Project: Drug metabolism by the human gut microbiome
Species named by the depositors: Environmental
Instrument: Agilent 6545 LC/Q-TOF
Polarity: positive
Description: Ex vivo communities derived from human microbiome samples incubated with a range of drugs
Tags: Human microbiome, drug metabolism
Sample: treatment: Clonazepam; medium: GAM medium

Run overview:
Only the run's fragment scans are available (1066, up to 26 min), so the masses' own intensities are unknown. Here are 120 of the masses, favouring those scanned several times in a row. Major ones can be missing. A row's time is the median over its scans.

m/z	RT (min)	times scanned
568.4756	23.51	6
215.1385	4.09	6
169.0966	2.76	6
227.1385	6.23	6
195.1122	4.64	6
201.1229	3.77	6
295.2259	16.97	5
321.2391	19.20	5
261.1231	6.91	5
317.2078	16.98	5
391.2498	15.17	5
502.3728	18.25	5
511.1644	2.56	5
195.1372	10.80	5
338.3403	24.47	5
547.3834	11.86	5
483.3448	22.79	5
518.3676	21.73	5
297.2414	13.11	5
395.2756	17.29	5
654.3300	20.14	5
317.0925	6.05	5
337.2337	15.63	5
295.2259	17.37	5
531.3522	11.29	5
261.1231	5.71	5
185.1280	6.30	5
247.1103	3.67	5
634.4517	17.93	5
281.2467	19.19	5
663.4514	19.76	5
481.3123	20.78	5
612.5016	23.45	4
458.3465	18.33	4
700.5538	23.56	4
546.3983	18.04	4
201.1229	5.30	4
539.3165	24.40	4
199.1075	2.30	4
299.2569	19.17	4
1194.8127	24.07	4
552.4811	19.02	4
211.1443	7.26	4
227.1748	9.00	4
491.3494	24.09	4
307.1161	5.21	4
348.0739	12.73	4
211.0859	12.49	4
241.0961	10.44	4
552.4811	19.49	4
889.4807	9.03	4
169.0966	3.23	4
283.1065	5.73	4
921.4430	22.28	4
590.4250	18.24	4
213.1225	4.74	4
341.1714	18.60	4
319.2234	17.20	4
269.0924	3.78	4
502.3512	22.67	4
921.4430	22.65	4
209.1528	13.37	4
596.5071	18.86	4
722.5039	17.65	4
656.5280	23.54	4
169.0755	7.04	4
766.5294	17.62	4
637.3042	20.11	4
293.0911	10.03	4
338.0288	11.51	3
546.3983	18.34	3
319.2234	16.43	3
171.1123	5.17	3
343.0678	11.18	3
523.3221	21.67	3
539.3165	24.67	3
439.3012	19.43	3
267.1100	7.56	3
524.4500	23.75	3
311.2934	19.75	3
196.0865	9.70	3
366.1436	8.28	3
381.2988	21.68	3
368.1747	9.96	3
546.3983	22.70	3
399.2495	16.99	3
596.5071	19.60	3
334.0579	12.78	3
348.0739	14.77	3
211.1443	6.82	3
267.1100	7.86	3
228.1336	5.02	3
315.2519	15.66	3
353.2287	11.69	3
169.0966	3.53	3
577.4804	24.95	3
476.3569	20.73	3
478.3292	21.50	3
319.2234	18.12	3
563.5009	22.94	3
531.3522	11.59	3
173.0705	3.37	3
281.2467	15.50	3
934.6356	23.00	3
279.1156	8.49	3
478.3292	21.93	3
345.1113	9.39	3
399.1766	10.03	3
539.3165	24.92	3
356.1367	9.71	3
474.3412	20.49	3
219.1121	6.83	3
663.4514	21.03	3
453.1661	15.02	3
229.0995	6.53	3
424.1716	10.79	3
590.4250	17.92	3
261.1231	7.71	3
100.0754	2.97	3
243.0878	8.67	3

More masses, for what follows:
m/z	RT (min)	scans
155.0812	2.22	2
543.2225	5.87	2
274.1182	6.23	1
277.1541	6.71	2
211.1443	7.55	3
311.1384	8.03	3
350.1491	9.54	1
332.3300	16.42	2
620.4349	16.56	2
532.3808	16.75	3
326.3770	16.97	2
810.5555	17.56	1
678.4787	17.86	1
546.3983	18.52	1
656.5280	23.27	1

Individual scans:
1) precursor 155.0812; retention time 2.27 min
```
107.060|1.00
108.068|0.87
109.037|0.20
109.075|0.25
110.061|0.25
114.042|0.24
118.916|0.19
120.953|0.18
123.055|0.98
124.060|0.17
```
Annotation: Assigned ions: 123.055 C6H7N2O+, 107.060 C6H7N2+. [M+H]+ of C7H10N2O2; best candidate, uncertain: 5-(methoxymethyl)-2-methyl-1-oxidopyrazin-1-ium, COCc1c[n+]([O-])c(C)cn1.
Candidates for C7H10N2O2 [M+H]+, with the chance of each:
5-(methoxymethyl)-2-methyl-1-oxidopyrazin-1-ium, COCc1c[n+]([O-])c(C)cn1, p=53%
not listed, p=47%

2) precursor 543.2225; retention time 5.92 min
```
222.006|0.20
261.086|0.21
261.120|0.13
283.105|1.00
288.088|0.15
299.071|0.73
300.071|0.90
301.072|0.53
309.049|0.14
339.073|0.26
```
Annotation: [2M+Na]+ of C14H16N2O3; probably cyclo(tyrosyl-prolyl), O=C1NC(Cc2ccc(O)cc2)C(=O)N2CCCC12 or a near isomer. Another ion of the same compound would help confirm this.

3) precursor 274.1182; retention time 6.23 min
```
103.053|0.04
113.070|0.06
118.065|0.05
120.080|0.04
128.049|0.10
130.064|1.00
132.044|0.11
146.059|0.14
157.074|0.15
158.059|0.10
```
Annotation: Assigned ions: 157.074 C10H9N2+, 146.059 C9H8NO+, 130.064 C9H8N+. [M+H]+ of C14H15N3O3; a weak lead is CC1NC(=O)C2CC3(O)c4ccccc4NC3N2C1=O or something close to it.
Candidates for C14H15N3O3 [M+H]+, with the chance of each:
CC1NC(=O)C2CC3(O)c4ccccc4NC3N2C1=O, p=49%
not listed, p=51%

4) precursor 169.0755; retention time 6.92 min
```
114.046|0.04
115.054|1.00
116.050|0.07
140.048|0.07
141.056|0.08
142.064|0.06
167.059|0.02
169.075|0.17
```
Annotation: Losses: CHN (hydrogen cyanide) to 142.064. Level 2: Norharman | C11H8N2 | [M+H]+ | c1ccc2c(c1)[nH]c1cnccc12 Regioisomers cannot be ruled out by MS2.

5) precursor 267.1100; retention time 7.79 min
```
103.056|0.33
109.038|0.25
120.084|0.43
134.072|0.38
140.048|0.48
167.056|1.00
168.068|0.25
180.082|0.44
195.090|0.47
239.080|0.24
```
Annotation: [M+Na]+ of C14H16N2O2; probably cyclo(L-Phe-D-Pro), O=C1NC(Cc2ccccc2)C(=O)N2CCCC12 or a near isomer. Another ion of the same compound would help confirm this.

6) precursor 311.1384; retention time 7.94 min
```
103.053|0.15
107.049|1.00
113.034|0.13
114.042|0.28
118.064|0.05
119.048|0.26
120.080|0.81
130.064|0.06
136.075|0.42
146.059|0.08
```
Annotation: Fragment formulas: 136.075 C8H10NO+, 120.080 C8H10N+, 119.048 C8H7O+, 107.049 C7H7O+. [M+H]+ of C18H18N2O3; probably cyclo(L-Tyr-Phe), O=C1NC(Cc2ccc(O)cc2)C(=O)NC1Cc1ccccc1 or a near isomer. Likely class: Carboxylic acids and derivatives.

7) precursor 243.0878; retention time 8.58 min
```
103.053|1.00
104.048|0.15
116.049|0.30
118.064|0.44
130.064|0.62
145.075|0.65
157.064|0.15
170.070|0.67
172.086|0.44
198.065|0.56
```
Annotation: Fragments: 170.070 C10H8N3+, 145.075 C9H9N2+, 130.064 C9H8N+, 103.053 C8H7+. [M+H]+ of lumichrome (C12H10N4O2); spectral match. Cc1cc2nc3nc(O)nc(O)c3nc2cc1C Stereochemistry is not determined.

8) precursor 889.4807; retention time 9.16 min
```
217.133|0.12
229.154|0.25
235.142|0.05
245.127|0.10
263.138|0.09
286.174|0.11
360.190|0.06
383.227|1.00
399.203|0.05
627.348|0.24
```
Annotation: Fragment formulas: 229.154 C11H21N2O3+, 217.133 C13H17N2O+. [M+H]+ of C46H64N8O10; a weak lead is CCC(C)C(NC(=O)C1CCCN1C(=O)CNC(=O)C1CCCN1C(=O)C(Cc1ccccc1)NC(=O)C1CCCN1C(=O)C(Cc1ccc(O)cc1)NC(=O)C(N)C(C)C)C(=O)O or something close to it.
Candidates for C46H64N8O10 [M+H]+, with the chance of each:
CCC(C)C(NC(=O)C1CCCN1C(=O)CNC(=O)C1CCCN1C(=O)C(Cc1ccccc1)NC(=O)C1CCCN1C(=O)C(Cc1ccc(O)cc1)NC(=O)C(N)C(C)C)C(=O)O, p=38%
not listed, p=62%

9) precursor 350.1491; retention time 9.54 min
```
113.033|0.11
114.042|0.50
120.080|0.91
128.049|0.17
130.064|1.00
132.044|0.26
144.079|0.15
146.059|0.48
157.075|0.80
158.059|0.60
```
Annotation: [M+H]+ of C20H19N3O3; a weak lead is O=C1NC(Cc2ccccc2)C(=O)N2C1CC1(O)c3ccccc3NC21 or something close to it.
Candidates for C20H19N3O3 [M+H]+, with the chance of each:
O=C1NC(Cc2ccccc2)C(=O)N2C1CC1(O)c3ccccc3NC21, p=42%
not listed, p=58%

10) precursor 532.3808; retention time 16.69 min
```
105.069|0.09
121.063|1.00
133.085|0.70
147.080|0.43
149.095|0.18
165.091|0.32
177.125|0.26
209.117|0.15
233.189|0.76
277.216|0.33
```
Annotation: Fragments: 277.216 C18H29O2+, 233.189 C16H25O+, 147.080 C10H11O+, 121.063 C8H9O+. [M+NH4]+ of C28H50O8; best candidate, uncertain: CC(C)(C)CC(C)(C)c1ccc(OCCOCCOCCOCCOCCOCCOCCO)cc1. Likely class: Benzene and substituted derivatives.
Candidates for C28H50O8 [M+NH4]+, with the chance of each:
CC(C)(C)CC(C)(C)c1ccc(OCCOCCOCCOCCOCCOCCOCCO)cc1, p=62%
CCCCCCCCc1ccc(OCCOCCOCCOCCOCCOCCOCCO)cc1, p=7%
not listed, p=31%

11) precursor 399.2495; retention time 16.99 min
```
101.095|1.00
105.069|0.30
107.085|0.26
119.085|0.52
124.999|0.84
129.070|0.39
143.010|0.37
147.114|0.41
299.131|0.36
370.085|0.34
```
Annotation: Fragment formulas: 129.070 C10H9+, 124.999 C2H6O4P+, 119.085 C9H11+, 101.095 C6H13O+. [M+H]+ of C18H39O7P; best candidate, uncertain: Tri(butoxyethyl)phosphate, CCCCOCCOP(=O)(OCCOCCCC)OCCOCCCC.
Candidates for C18H39O7P [M+H]+, with the chance of each:
Tri(butoxyethyl)phosphate, CCCCOCCOP(=O)(OCCOCCCC)OCCOCCCC, p=61%
not listed, p=39%

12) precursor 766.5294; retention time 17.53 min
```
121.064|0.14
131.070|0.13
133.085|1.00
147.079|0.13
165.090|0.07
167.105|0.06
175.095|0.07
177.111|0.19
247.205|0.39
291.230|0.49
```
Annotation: Fragment formulas: 291.230 C19H31O2+, 247.205 C17H27O+, 177.111 C8H17O4+, 133.085 C6H13O3+, 131.070 C6H11O3+, 121.064 C8H9O+. [M+NH4]+ of C39H72O13; a weak lead is CCCCCCCCCc1ccc(OCCOCCOCCOCCOCCOCCOCCOCCOCCOCCOCCOCCO)cc1 or something close to it. Likely class: Phenol ethers.
Candidates for C39H72O13 [M+NH4]+, with the chance of each:
CCCCCCCCCc1ccc(OCCOCCOCCOCCOCCOCCOCCOCCOCCOCCOCCOCCO)cc1, p=36%
CCC(C)CCC(CC)c1ccc(OCCOCCOCCOCCOCCOCCOCCOCCOCCOCCOCCOCCO)cc1, p=4%
CCCCCCC(C)(C)c1ccc(OCCOCCOCCOCCOCCOCCOCCOCCOCCOCCOCCOCCO)cc1, p=3%
not listed, p=57%

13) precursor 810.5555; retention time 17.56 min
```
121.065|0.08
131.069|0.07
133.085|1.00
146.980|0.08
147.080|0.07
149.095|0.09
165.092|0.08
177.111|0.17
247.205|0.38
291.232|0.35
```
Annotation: Peaks explained: 291.232 C19H31O2+, 247.205 C17H27O+, 133.085 C6H13O3+. [M+NH4]+ of C41H76O14; a weak lead is CCCCCCCCCc1ccc(OCCOCCOCCOCCOCCOCCOCCOCCOCCOCCOCCOCCOCCO)cc1 or something close to it. Likely class: Phenol ethers.
Candidates for C41H76O14 [M+NH4]+, with the chance of each:
CCCCCCCCCc1ccc(OCCOCCOCCOCCOCCOCCOCCOCCOCCOCCOCCOCCOCCO)cc1, p=38%
CCC(C)CCC(CC)c1ccc(OCCOCCOCCOCCOCCOCCOCCOCCOCCOCCOCCOCCOCCO)cc1, p=6%
CCCCCCC(C)(C)c1ccc(OCCOCCOCCOCCOCCOCCOCCOCCOCCOCCOCCOCCOCCO)cc1, p=5%
CCCCCC(C)(CC)c1ccc(OCCOCCOCCOCCOCCOCCOCCOCCOCCOCCOCCOCCOCCO)cc1, p=4%
not listed, p=47%

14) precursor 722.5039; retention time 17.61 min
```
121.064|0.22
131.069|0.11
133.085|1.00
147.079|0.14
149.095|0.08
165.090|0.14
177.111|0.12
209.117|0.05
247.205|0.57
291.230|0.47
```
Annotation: Fragments: 291.230 C19H31O2+, 247.205 C17H27O+, 133.085 C6H13O3+, 121.064 C8H9O+. [M+NH4]+ of C37H68O12; a weak lead is CCCCCCCCCc1ccc(OCCOCCOCCOCCOCCOCCOCCOCCOCCOCCOCCO)cc1 or something close to it.
Candidates for C37H68O12 [M+NH4]+, with the chance of each:
CCCCCCCCCc1ccc(OCCOCCOCCOCCOCCOCCOCCOCCOCCOCCOCCO)cc1, p=39%
CCCCCCC(C)(C)c1ccc(OCCOCCOCCOCCOCCOCCOCCOCCOCCOCCOCCO)cc1, p=5%
CCC(C)CCC(CC)c1ccc(OCCOCCOCCOCCOCCOCCOCCOCCOCCOCCOCCO)cc1, p=5%
CCCCCC(C)(CC)c1ccc(OCCOCCOCCOCCOCCOCCOCCOCCOCCOCCOCCO)cc1, p=4%
not listed, p=47%

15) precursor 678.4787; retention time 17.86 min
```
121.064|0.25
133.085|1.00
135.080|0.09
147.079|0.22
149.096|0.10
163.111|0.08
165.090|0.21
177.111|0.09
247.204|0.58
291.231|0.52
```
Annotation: Assigned ions: 291.231 C19H31O2+, 247.204 C17H27O+, 133.085 C6H13O3+, 121.064 C8H9O+. [M+NH4]+ of C35H64O11; a weak lead is CCCCCCCCCc1ccc(OCCOCCOCCOCCOCCOCCOCCOCCOCCOCCO)cc1 or something close to it.
Candidates for C35H64O11 [M+NH4]+, with the chance of each:
CCCCCCCCCc1ccc(OCCOCCOCCOCCOCCOCCOCCOCCOCCOCCO)cc1, p=29%
CC(C)CC(C)CC(C)c1ccc(OCCOCCOCCOCCOCCOCCOCCOCCOCCOCCO)cc1, p=6%
CCC(C)CCC(CC)c1ccc(OCCOCCOCCOCCOCCOCCOCCOCCOCCOCCO)cc1, p=6%
CCCCCCC(C)(C)c1ccc(OCCOCCOCCOCCOCCOCCOCCOCCOCCOCCO)cc1, p=4%
CC(C)CCCCCCc1ccc(OCCOCCOCCOCCOCCOCCOCCOCCOCCOCCO)cc1, p=3%
not listed, p=52%

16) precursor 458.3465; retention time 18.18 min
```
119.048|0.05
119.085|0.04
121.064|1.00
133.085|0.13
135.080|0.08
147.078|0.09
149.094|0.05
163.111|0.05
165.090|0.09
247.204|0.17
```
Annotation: Peaks explained: 247.204 C17H27O+, 165.090 C10H13O2+, 147.078 C10H11O+, 121.064 C8H9O+. [M+NH4]+ of C25H44O6; best candidate, uncertain: CCCCCCCCCc1ccc(OCCOCCOCCOCCOCCO)cc1.
Candidates for C25H44O6 [M+NH4]+, with the chance of each:
CCCCCCCCCc1ccc(OCCOCCOCCOCCOCCO)cc1, p=64%
not listed, p=36%

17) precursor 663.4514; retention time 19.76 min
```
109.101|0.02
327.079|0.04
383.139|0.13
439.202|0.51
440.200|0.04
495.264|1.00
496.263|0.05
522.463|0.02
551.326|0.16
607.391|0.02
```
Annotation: Fragment formulas: 551.326 C34H48O4P+, 495.264 C30H40O4P+, 439.202 C26H32O4P+, 383.139 C22H24O4P+. [M+H]+ of C42H63O4P; probably Tris(2,4-di-tert-butylphenyl)phosphate, CC(C)(C)c1ccc(OP(=O)(Oc2ccc(C(C)(C)C)cc2C(C)(C)C)Oc2ccc(C(C)(C)C)cc2C(C)(C)C)c(C(C)(C)C)c1 or a near isomer.
Candidates for C42H63O4P [M+H]+, with the chance of each:
Tris(2,4-di-tert-butylphenyl)phosphate, CC(C)(C)c1ccc(OP(=O)(Oc2ccc(C(C)(C)C)cc2C(C)(C)C)Oc2ccc(C(C)(C)C)cc2C(C)(C)C)c(C(C)(C)C)c1, p=43%
tris(3,5-ditert-butylphenyl) phosphate, CC(C)(C)c1cc(OP(=O)(Oc2cc(C(C)(C)C)cc(C(C)(C)C)c2)Oc2cc(C(C)(C)C)cc(C(C)(C)C)c2)cc(C(C)(C)C)c1, p=3%
not listed, p=54%

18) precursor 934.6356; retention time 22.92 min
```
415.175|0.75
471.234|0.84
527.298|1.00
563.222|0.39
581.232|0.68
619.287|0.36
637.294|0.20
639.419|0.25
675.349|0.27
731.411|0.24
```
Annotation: Fragments: 581.232 C32H37O10+, 527.298 C31H43O7+, 471.234 C27H35O7+, 415.175 C23H27O7+. [M+NH4]+ of C56H84O10; best candidate, uncertain: CC(C)(C)c1cc(CCC(=O)OCC(CO)(COC(=O)CCc2cc(C(C)(C)C)c(O)c(C(C)(C)C)c2)COC(=O)CCc2cc(C(C)(C)C)c(O)c(C(C)(C)C)c2)cc(C(C)(C)C)c1O.
Candidates for C56H84O10 [M+NH4]+, with the chance of each:
CC(C)(C)c1cc(CCC(=O)OCC(CO)(COC(=O)CCc2cc(C(C)(C)C)c(O)c(C(C)(C)C)c2)COC(=O)CCc2cc(C(C)(C)C)c(O)c(C(C)(C)C)c2)cc(C(C)(C)C)c1O, p=69%
not listed, p=31%

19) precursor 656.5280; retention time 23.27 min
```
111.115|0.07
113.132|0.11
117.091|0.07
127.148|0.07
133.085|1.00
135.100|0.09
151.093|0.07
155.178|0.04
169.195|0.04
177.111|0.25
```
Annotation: Assigned ions: 135.100 C6H15O3+, 113.132 C8H17+. [M+NH4]+ of C34H70O10; a weak lead is CCCCCCCCCCCCCCCCOCCOCCOCCOCCOCCOCCOCCOCCOCCO or something close to it.

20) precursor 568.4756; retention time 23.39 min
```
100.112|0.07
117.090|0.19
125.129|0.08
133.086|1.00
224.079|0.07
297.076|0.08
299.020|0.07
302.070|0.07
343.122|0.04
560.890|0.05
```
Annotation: [M+NH4]+ of C30H62O8; a weak lead is CCCCCCCCCCCCCCCCOCCOCCOCCOCCOCCOCCOCCO or something close to it.

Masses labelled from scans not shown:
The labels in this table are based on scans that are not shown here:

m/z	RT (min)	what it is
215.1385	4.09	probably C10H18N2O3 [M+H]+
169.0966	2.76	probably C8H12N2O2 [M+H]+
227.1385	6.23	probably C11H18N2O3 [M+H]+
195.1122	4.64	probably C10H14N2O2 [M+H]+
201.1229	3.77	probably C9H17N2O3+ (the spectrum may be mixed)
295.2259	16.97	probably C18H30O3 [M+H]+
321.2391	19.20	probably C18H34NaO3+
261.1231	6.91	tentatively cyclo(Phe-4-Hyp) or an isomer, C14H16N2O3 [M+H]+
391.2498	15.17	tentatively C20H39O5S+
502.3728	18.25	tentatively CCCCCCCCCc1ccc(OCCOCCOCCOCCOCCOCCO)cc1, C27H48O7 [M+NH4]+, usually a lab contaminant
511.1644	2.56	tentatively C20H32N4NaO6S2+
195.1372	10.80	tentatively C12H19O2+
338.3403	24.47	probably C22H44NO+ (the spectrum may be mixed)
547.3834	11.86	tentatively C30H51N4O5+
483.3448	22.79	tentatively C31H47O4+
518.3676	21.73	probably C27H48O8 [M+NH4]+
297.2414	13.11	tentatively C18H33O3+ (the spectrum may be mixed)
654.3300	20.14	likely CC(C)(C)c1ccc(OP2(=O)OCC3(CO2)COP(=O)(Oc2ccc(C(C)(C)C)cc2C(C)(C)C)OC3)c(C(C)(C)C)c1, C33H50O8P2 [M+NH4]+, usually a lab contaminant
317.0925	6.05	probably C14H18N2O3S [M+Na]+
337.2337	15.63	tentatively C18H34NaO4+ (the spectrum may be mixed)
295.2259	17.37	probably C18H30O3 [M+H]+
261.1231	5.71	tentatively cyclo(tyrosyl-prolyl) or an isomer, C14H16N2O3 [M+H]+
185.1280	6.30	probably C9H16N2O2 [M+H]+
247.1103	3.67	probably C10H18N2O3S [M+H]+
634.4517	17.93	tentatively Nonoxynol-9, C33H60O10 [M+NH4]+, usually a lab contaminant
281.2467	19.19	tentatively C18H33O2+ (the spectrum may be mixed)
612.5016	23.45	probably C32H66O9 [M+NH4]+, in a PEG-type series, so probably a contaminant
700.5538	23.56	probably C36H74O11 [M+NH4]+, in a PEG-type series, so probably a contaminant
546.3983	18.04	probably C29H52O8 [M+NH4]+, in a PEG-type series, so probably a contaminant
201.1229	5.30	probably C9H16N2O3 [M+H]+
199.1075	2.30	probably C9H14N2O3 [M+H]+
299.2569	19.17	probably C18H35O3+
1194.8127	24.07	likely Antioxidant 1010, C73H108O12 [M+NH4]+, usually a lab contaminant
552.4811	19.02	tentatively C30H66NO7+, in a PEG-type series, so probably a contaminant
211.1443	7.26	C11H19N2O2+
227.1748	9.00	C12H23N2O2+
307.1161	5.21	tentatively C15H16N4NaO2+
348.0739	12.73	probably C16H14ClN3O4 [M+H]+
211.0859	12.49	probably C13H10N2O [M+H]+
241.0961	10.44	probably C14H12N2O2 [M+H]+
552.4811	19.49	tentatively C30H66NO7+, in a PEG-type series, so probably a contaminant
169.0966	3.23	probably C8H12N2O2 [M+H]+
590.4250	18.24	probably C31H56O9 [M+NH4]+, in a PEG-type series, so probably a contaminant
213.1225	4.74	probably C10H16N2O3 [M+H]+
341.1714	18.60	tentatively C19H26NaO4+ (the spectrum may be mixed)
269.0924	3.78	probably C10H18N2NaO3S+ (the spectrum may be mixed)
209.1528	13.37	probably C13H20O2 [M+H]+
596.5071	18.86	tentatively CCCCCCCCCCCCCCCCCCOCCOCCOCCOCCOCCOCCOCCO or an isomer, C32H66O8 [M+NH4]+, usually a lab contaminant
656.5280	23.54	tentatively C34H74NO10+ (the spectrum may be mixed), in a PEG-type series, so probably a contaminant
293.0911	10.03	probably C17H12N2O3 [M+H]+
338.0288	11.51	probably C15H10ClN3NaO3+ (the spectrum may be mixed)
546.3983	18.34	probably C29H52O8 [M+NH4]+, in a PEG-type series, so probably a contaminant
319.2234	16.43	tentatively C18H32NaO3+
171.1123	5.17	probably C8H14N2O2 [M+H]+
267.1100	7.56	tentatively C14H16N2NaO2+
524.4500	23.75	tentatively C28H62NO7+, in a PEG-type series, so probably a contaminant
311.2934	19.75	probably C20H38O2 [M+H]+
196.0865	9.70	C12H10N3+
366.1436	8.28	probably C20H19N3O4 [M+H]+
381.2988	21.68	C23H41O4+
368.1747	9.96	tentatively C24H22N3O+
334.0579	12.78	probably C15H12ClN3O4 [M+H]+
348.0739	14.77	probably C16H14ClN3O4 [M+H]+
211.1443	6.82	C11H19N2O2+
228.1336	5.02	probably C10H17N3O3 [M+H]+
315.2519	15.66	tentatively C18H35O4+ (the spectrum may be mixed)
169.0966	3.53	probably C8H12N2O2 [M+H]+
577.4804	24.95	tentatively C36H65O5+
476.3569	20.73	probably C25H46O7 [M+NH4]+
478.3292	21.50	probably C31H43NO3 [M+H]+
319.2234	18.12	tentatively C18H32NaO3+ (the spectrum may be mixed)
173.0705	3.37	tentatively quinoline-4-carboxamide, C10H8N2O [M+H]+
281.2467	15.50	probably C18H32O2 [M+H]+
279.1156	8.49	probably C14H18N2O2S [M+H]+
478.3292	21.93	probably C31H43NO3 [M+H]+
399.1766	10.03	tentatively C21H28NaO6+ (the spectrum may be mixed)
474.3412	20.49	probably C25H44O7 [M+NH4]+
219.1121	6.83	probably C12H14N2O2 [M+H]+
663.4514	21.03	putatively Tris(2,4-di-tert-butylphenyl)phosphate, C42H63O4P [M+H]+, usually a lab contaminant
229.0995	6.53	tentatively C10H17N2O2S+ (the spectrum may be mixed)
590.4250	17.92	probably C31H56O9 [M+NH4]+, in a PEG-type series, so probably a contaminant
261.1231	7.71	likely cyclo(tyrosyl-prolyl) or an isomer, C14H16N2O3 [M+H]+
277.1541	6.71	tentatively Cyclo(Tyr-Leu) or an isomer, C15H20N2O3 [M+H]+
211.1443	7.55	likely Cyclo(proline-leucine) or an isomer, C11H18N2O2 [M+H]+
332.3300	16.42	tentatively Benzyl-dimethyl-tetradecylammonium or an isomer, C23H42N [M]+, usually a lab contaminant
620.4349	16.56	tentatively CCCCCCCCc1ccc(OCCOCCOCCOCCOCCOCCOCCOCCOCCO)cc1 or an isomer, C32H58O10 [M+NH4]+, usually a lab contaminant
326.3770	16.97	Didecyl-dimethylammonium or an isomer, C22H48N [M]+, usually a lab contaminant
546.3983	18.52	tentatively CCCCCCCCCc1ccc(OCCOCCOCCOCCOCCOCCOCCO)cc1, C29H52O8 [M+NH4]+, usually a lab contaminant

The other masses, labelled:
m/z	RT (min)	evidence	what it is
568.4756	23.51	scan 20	tentatively CCCCCCCCCCCCCCCCOCCOCCOCCOCCOCCOCCOCCO or an isomer, C30H62O8 [M+NH4]+, usually a lab contaminant
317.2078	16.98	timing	probably [M+Na]+ of the molecule that gives 295.2259 (C18H30O3)
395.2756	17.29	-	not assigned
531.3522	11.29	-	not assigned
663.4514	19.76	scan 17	likely Tris(2,4-di-tert-butylphenyl)phosphate or an isomer, C42H63O4P [M+H]+, usually a lab contaminant
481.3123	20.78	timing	probably [M+Na]+ of the molecule that gives 476.3569 (C25H46O7)
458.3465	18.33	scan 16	tentatively CCCCCCCCCc1ccc(OCCOCCOCCOCCOCCO)cc1, C25H44O6 [M+NH4]+, usually a lab contaminant
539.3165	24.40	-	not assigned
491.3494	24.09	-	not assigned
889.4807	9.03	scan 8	tentatively CCC(C)C(NC(=O)C1CCCN1C(=O)CNC(=O)C1CCCN1C(=O)C(Cc1ccccc1)NC(=O)C1CCCN1C(=O)C(Cc1ccc(O)cc1)NC(=O)C(N)C(C)C)C(=O)O or an isomer, C46H64N8O10 [M+H]+
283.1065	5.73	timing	probably [M+Na]+ of the molecule that gives 261.1231 (tentatively cyclo(tyrosyl-prolyl) or an isomer)
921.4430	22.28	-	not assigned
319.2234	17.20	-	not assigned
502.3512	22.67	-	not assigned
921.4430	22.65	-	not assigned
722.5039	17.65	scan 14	tentatively CCCCCCCCCc1ccc(OCCOCCOCCOCCOCCOCCOCCOCCOCCOCCOCCO)cc1 or an isomer, C37H68O12 [M+NH4]+, usually a lab contaminant
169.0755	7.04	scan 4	putatively Norharman, C11H8N2 [M+H]+
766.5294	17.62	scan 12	tentatively CCCCCCCCCc1ccc(OCCOCCOCCOCCOCCOCCOCCOCCOCCOCCOCCOCCO)cc1 or an isomer, C39H72O13 [M+NH4]+, usually a lab contaminant
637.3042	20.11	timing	probably [M+H]+ of the molecule that gives 654.3300 (C33H50O8P2), usually a lab contaminant
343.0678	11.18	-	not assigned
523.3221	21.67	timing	probably [M+Na]+ of the molecule that gives 518.3676 (C27H48O8)
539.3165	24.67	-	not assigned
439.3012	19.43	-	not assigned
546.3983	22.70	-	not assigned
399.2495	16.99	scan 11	tentatively Tri(butoxyethyl)phosphate, C18H39O7P [M+H]+, usually a lab contaminant
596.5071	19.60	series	likely an ethoxylated polymer, one of a series with steps of C2H4O
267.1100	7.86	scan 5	likely cyclo(L-Phe-D-Pro) or an isomer, C14H16N2O2 [M+Na]+
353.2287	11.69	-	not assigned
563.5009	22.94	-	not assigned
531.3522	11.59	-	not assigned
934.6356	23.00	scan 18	tentatively CC(C)(C)c1cc(CCC(=O)OCC(CO)(COC(=O)CCc2cc(C(C)(C)C)c(O)c(C(C)(C)C)c2)COC(=O)CCc2cc(C(C)(C)C)c(O)c(C(C)(C)C)c2)cc(C(C)(C)C)c1O, C56H84O10 [M+NH4]+, usually a lab contaminant
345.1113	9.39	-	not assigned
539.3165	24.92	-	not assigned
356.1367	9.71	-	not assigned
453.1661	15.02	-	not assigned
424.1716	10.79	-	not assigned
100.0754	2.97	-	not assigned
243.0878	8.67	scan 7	putatively lumichrome, C12H10N4O2 [M+H]+
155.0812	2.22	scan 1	tentatively 5-(methoxymethyl)-2-methyl-1-oxidopyrazin-1-ium, C7H10N2O2 [M+H]+
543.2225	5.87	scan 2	likely cyclo(tyrosyl-prolyl) or an isomer, C14H16N2O3 [2M+Na]+
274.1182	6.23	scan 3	tentatively CC1NC(=O)C2CC3(O)c4ccccc4NC3N2C1=O or an isomer, C14H15N3O3 [M+H]+
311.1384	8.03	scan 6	likely cyclo(L-Tyr-Phe) or an isomer, C18H18N2O3 [M+H]+
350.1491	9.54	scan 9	tentatively O=C1NC(Cc2ccccc2)C(=O)N2C1CC1(O)c3ccccc3NC21 or an isomer, C20H19N3O3 [M+H]+
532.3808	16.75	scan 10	tentatively CC(C)(C)CC(C)(C)c1ccc(OCCOCCOCCOCCOCCOCCOCCO)cc1, C28H50O8 [M+NH4]+, usually a lab contaminant
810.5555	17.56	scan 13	tentatively CCCCCCCCCc1ccc(OCCOCCOCCOCCOCCOCCOCCOCCOCCOCCOCCOCCOCCO)cc1 or an isomer, C41H76O14 [M+NH4]+, usually a lab contaminant
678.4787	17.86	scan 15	tentatively CCCCCCCCCc1ccc(OCCOCCOCCOCCOCCOCCOCCOCCOCCOCCO)cc1 or an isomer, C35H64O11 [M+NH4]+, usually a lab contaminant
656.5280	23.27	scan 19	tentatively CCCCCCCCCCCCCCCCOCCOCCOCCOCCOCCOCCOCCOCCOCCO or an isomer, C34H70O10 [M+NH4]+, usually a lab contaminant

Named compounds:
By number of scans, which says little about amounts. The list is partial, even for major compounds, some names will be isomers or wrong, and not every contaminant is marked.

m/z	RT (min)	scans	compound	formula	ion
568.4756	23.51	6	tentatively CCCCCCCCCCCCCCCCOCCOCCOCCOCCOCCOCCOCCO or an isomer, usually a lab contaminant	C30H62O8	[M+NH4]+
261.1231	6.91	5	tentatively cyclo(Phe-4-Hyp) or an isomer	C14H16N2O3	[M+H]+
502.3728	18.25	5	tentatively CCCCCCCCCc1ccc(OCCOCCOCCOCCOCCOCCO)cc1, usually a lab contaminant	C27H48O7	[M+NH4]+
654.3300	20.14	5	likely CC(C)(C)c1ccc(OP2(=O)OCC3(CO2)COP(=O)(Oc2ccc(C(C)(C)C)cc2C(C)(C)C)OC3)c(C(C)(C)C)c1, usually a lab contaminant	C33H50O8P2	[M+NH4]+
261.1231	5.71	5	tentatively cyclo(tyrosyl-prolyl) or an isomer	C14H16N2O3	[M+H]+
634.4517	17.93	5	tentatively Nonoxynol-9, usually a lab contaminant	C33H60O10	[M+NH4]+
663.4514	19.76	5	likely Tris(2,4-di-tert-butylphenyl)phosphate or an isomer, usually a lab contaminant	C42H63O4P	[M+H]+
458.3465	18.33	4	tentatively CCCCCCCCCc1ccc(OCCOCCOCCOCCOCCO)cc1, usually a lab contaminant	C25H44O6	[M+NH4]+
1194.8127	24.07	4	likely Antioxidant 1010, usually a lab contaminant	C73H108O12	[M+NH4]+
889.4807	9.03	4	tentatively CCC(C)C(NC(=O)C1CCCN1C(=O)CNC(=O)C1CCCN1C(=O)C(Cc1ccccc1)NC(=O)C1CCCN1C(=O)C(Cc1ccc(O)cc1)NC(=O)C(N)C(C)C)C(=O)O or an isomer	C46H64N8O10	[M+H]+
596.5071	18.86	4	tentatively CCCCCCCCCCCCCCCCCCOCCOCCOCCOCCOCCOCCOCCO or an isomer, usually a lab contaminant	C32H66O8	[M+NH4]+
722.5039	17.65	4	tentatively CCCCCCCCCc1ccc(OCCOCCOCCOCCOCCOCCOCCOCCOCCOCCOCCO)cc1 or an isomer, usually a lab contaminant	C37H68O12	[M+NH4]+
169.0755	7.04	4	putatively Norharman	C11H8N2	[M+H]+
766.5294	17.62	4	tentatively CCCCCCCCCc1ccc(OCCOCCOCCOCCOCCOCCOCCOCCOCCOCCOCCOCCO)cc1 or an isomer, usually a lab contaminant	C39H72O13	[M+NH4]+
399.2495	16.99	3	tentatively Tri(butoxyethyl)phosphate, usually a lab contaminant	C18H39O7P	[M+H]+
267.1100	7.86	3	likely cyclo(L-Phe-D-Pro) or an isomer	C14H16N2O2	[M+Na]+
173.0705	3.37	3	tentatively quinoline-4-carboxamide	C10H8N2O	[M+H]+
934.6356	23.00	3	tentatively CC(C)(C)c1cc(CCC(=O)OCC(CO)(COC(=O)CCc2cc(C(C)(C)C)c(O)c(C(C)(C)C)c2)COC(=O)CCc2cc(C(C)(C)C)c(O)c(C(C)(C)C)c2)cc(C(C)(C)C)c1O, usually a lab contaminant	C56H84O10	[M+NH4]+
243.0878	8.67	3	putatively lumichrome	C12H10N4O2	[M+H]+
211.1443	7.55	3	likely Cyclo(proline-leucine) or an isomer	C11H18N2O2	[M+H]+
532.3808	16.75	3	tentatively CC(C)(C)CC(C)(C)c1ccc(OCCOCCOCCOCCOCCOCCOCCO)cc1, usually a lab contaminant	C28H50O8	[M+NH4]+
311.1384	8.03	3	likely cyclo(L-Tyr-Phe) or an isomer	C18H18N2O3	[M+H]+
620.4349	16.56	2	tentatively CCCCCCCCc1ccc(OCCOCCOCCOCCOCCOCCOCCOCCOCCO)cc1 or an isomer, usually a lab contaminant	C32H58O10	[M+NH4]+
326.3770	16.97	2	Didecyl-dimethylammonium or an isomer, usually a lab contaminant	C22H48N	[M]+
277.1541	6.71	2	tentatively Cyclo(Tyr-Leu) or an isomer	C15H20N2O3	[M+H]+
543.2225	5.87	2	likely cyclo(tyrosyl-prolyl) or an isomer	C14H16N2O3	[2M+Na]+
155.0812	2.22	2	tentatively 5-(methoxymethyl)-2-methyl-1-oxidopyrazin-1-ium	C7H10N2O2	[M+H]+
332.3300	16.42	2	tentatively Benzyl-dimethyl-tetradecylammonium or an isomer, usually a lab contaminant	C23H42N	[M]+
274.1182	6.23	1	tentatively CC1NC(=O)C2CC3(O)c4ccccc4NC3N2C1=O or an isomer	C14H15N3O3	[M+H]+
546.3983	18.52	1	tentatively CCCCCCCCCc1ccc(OCCOCCOCCOCCOCCOCCOCCO)cc1, usually a lab contaminant	C29H52O8	[M+NH4]+
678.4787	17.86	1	tentatively CCCCCCCCCc1ccc(OCCOCCOCCOCCOCCOCCOCCOCCOCCOCCO)cc1 or an isomer, usually a lab contaminant	C35H64O11	[M+NH4]+
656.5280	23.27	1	tentatively CCCCCCCCCCCCCCCCOCCOCCOCCOCCOCCOCCOCCOCCOCCO or an isomer, usually a lab contaminant	C34H70O10	[M+NH4]+
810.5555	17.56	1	tentatively CCCCCCCCCc1ccc(OCCOCCOCCOCCOCCOCCOCCOCCOCCOCCOCCOCCOCCO)cc1 or an isomer, usually a lab contaminant	C41H76O14	[M+NH4]+
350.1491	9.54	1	tentatively O=C1NC(Cc2ccccc2)C(=O)N2C1CC1(O)c3ccccc3NC21 or an isomer	C20H19N3O3	[M+H]+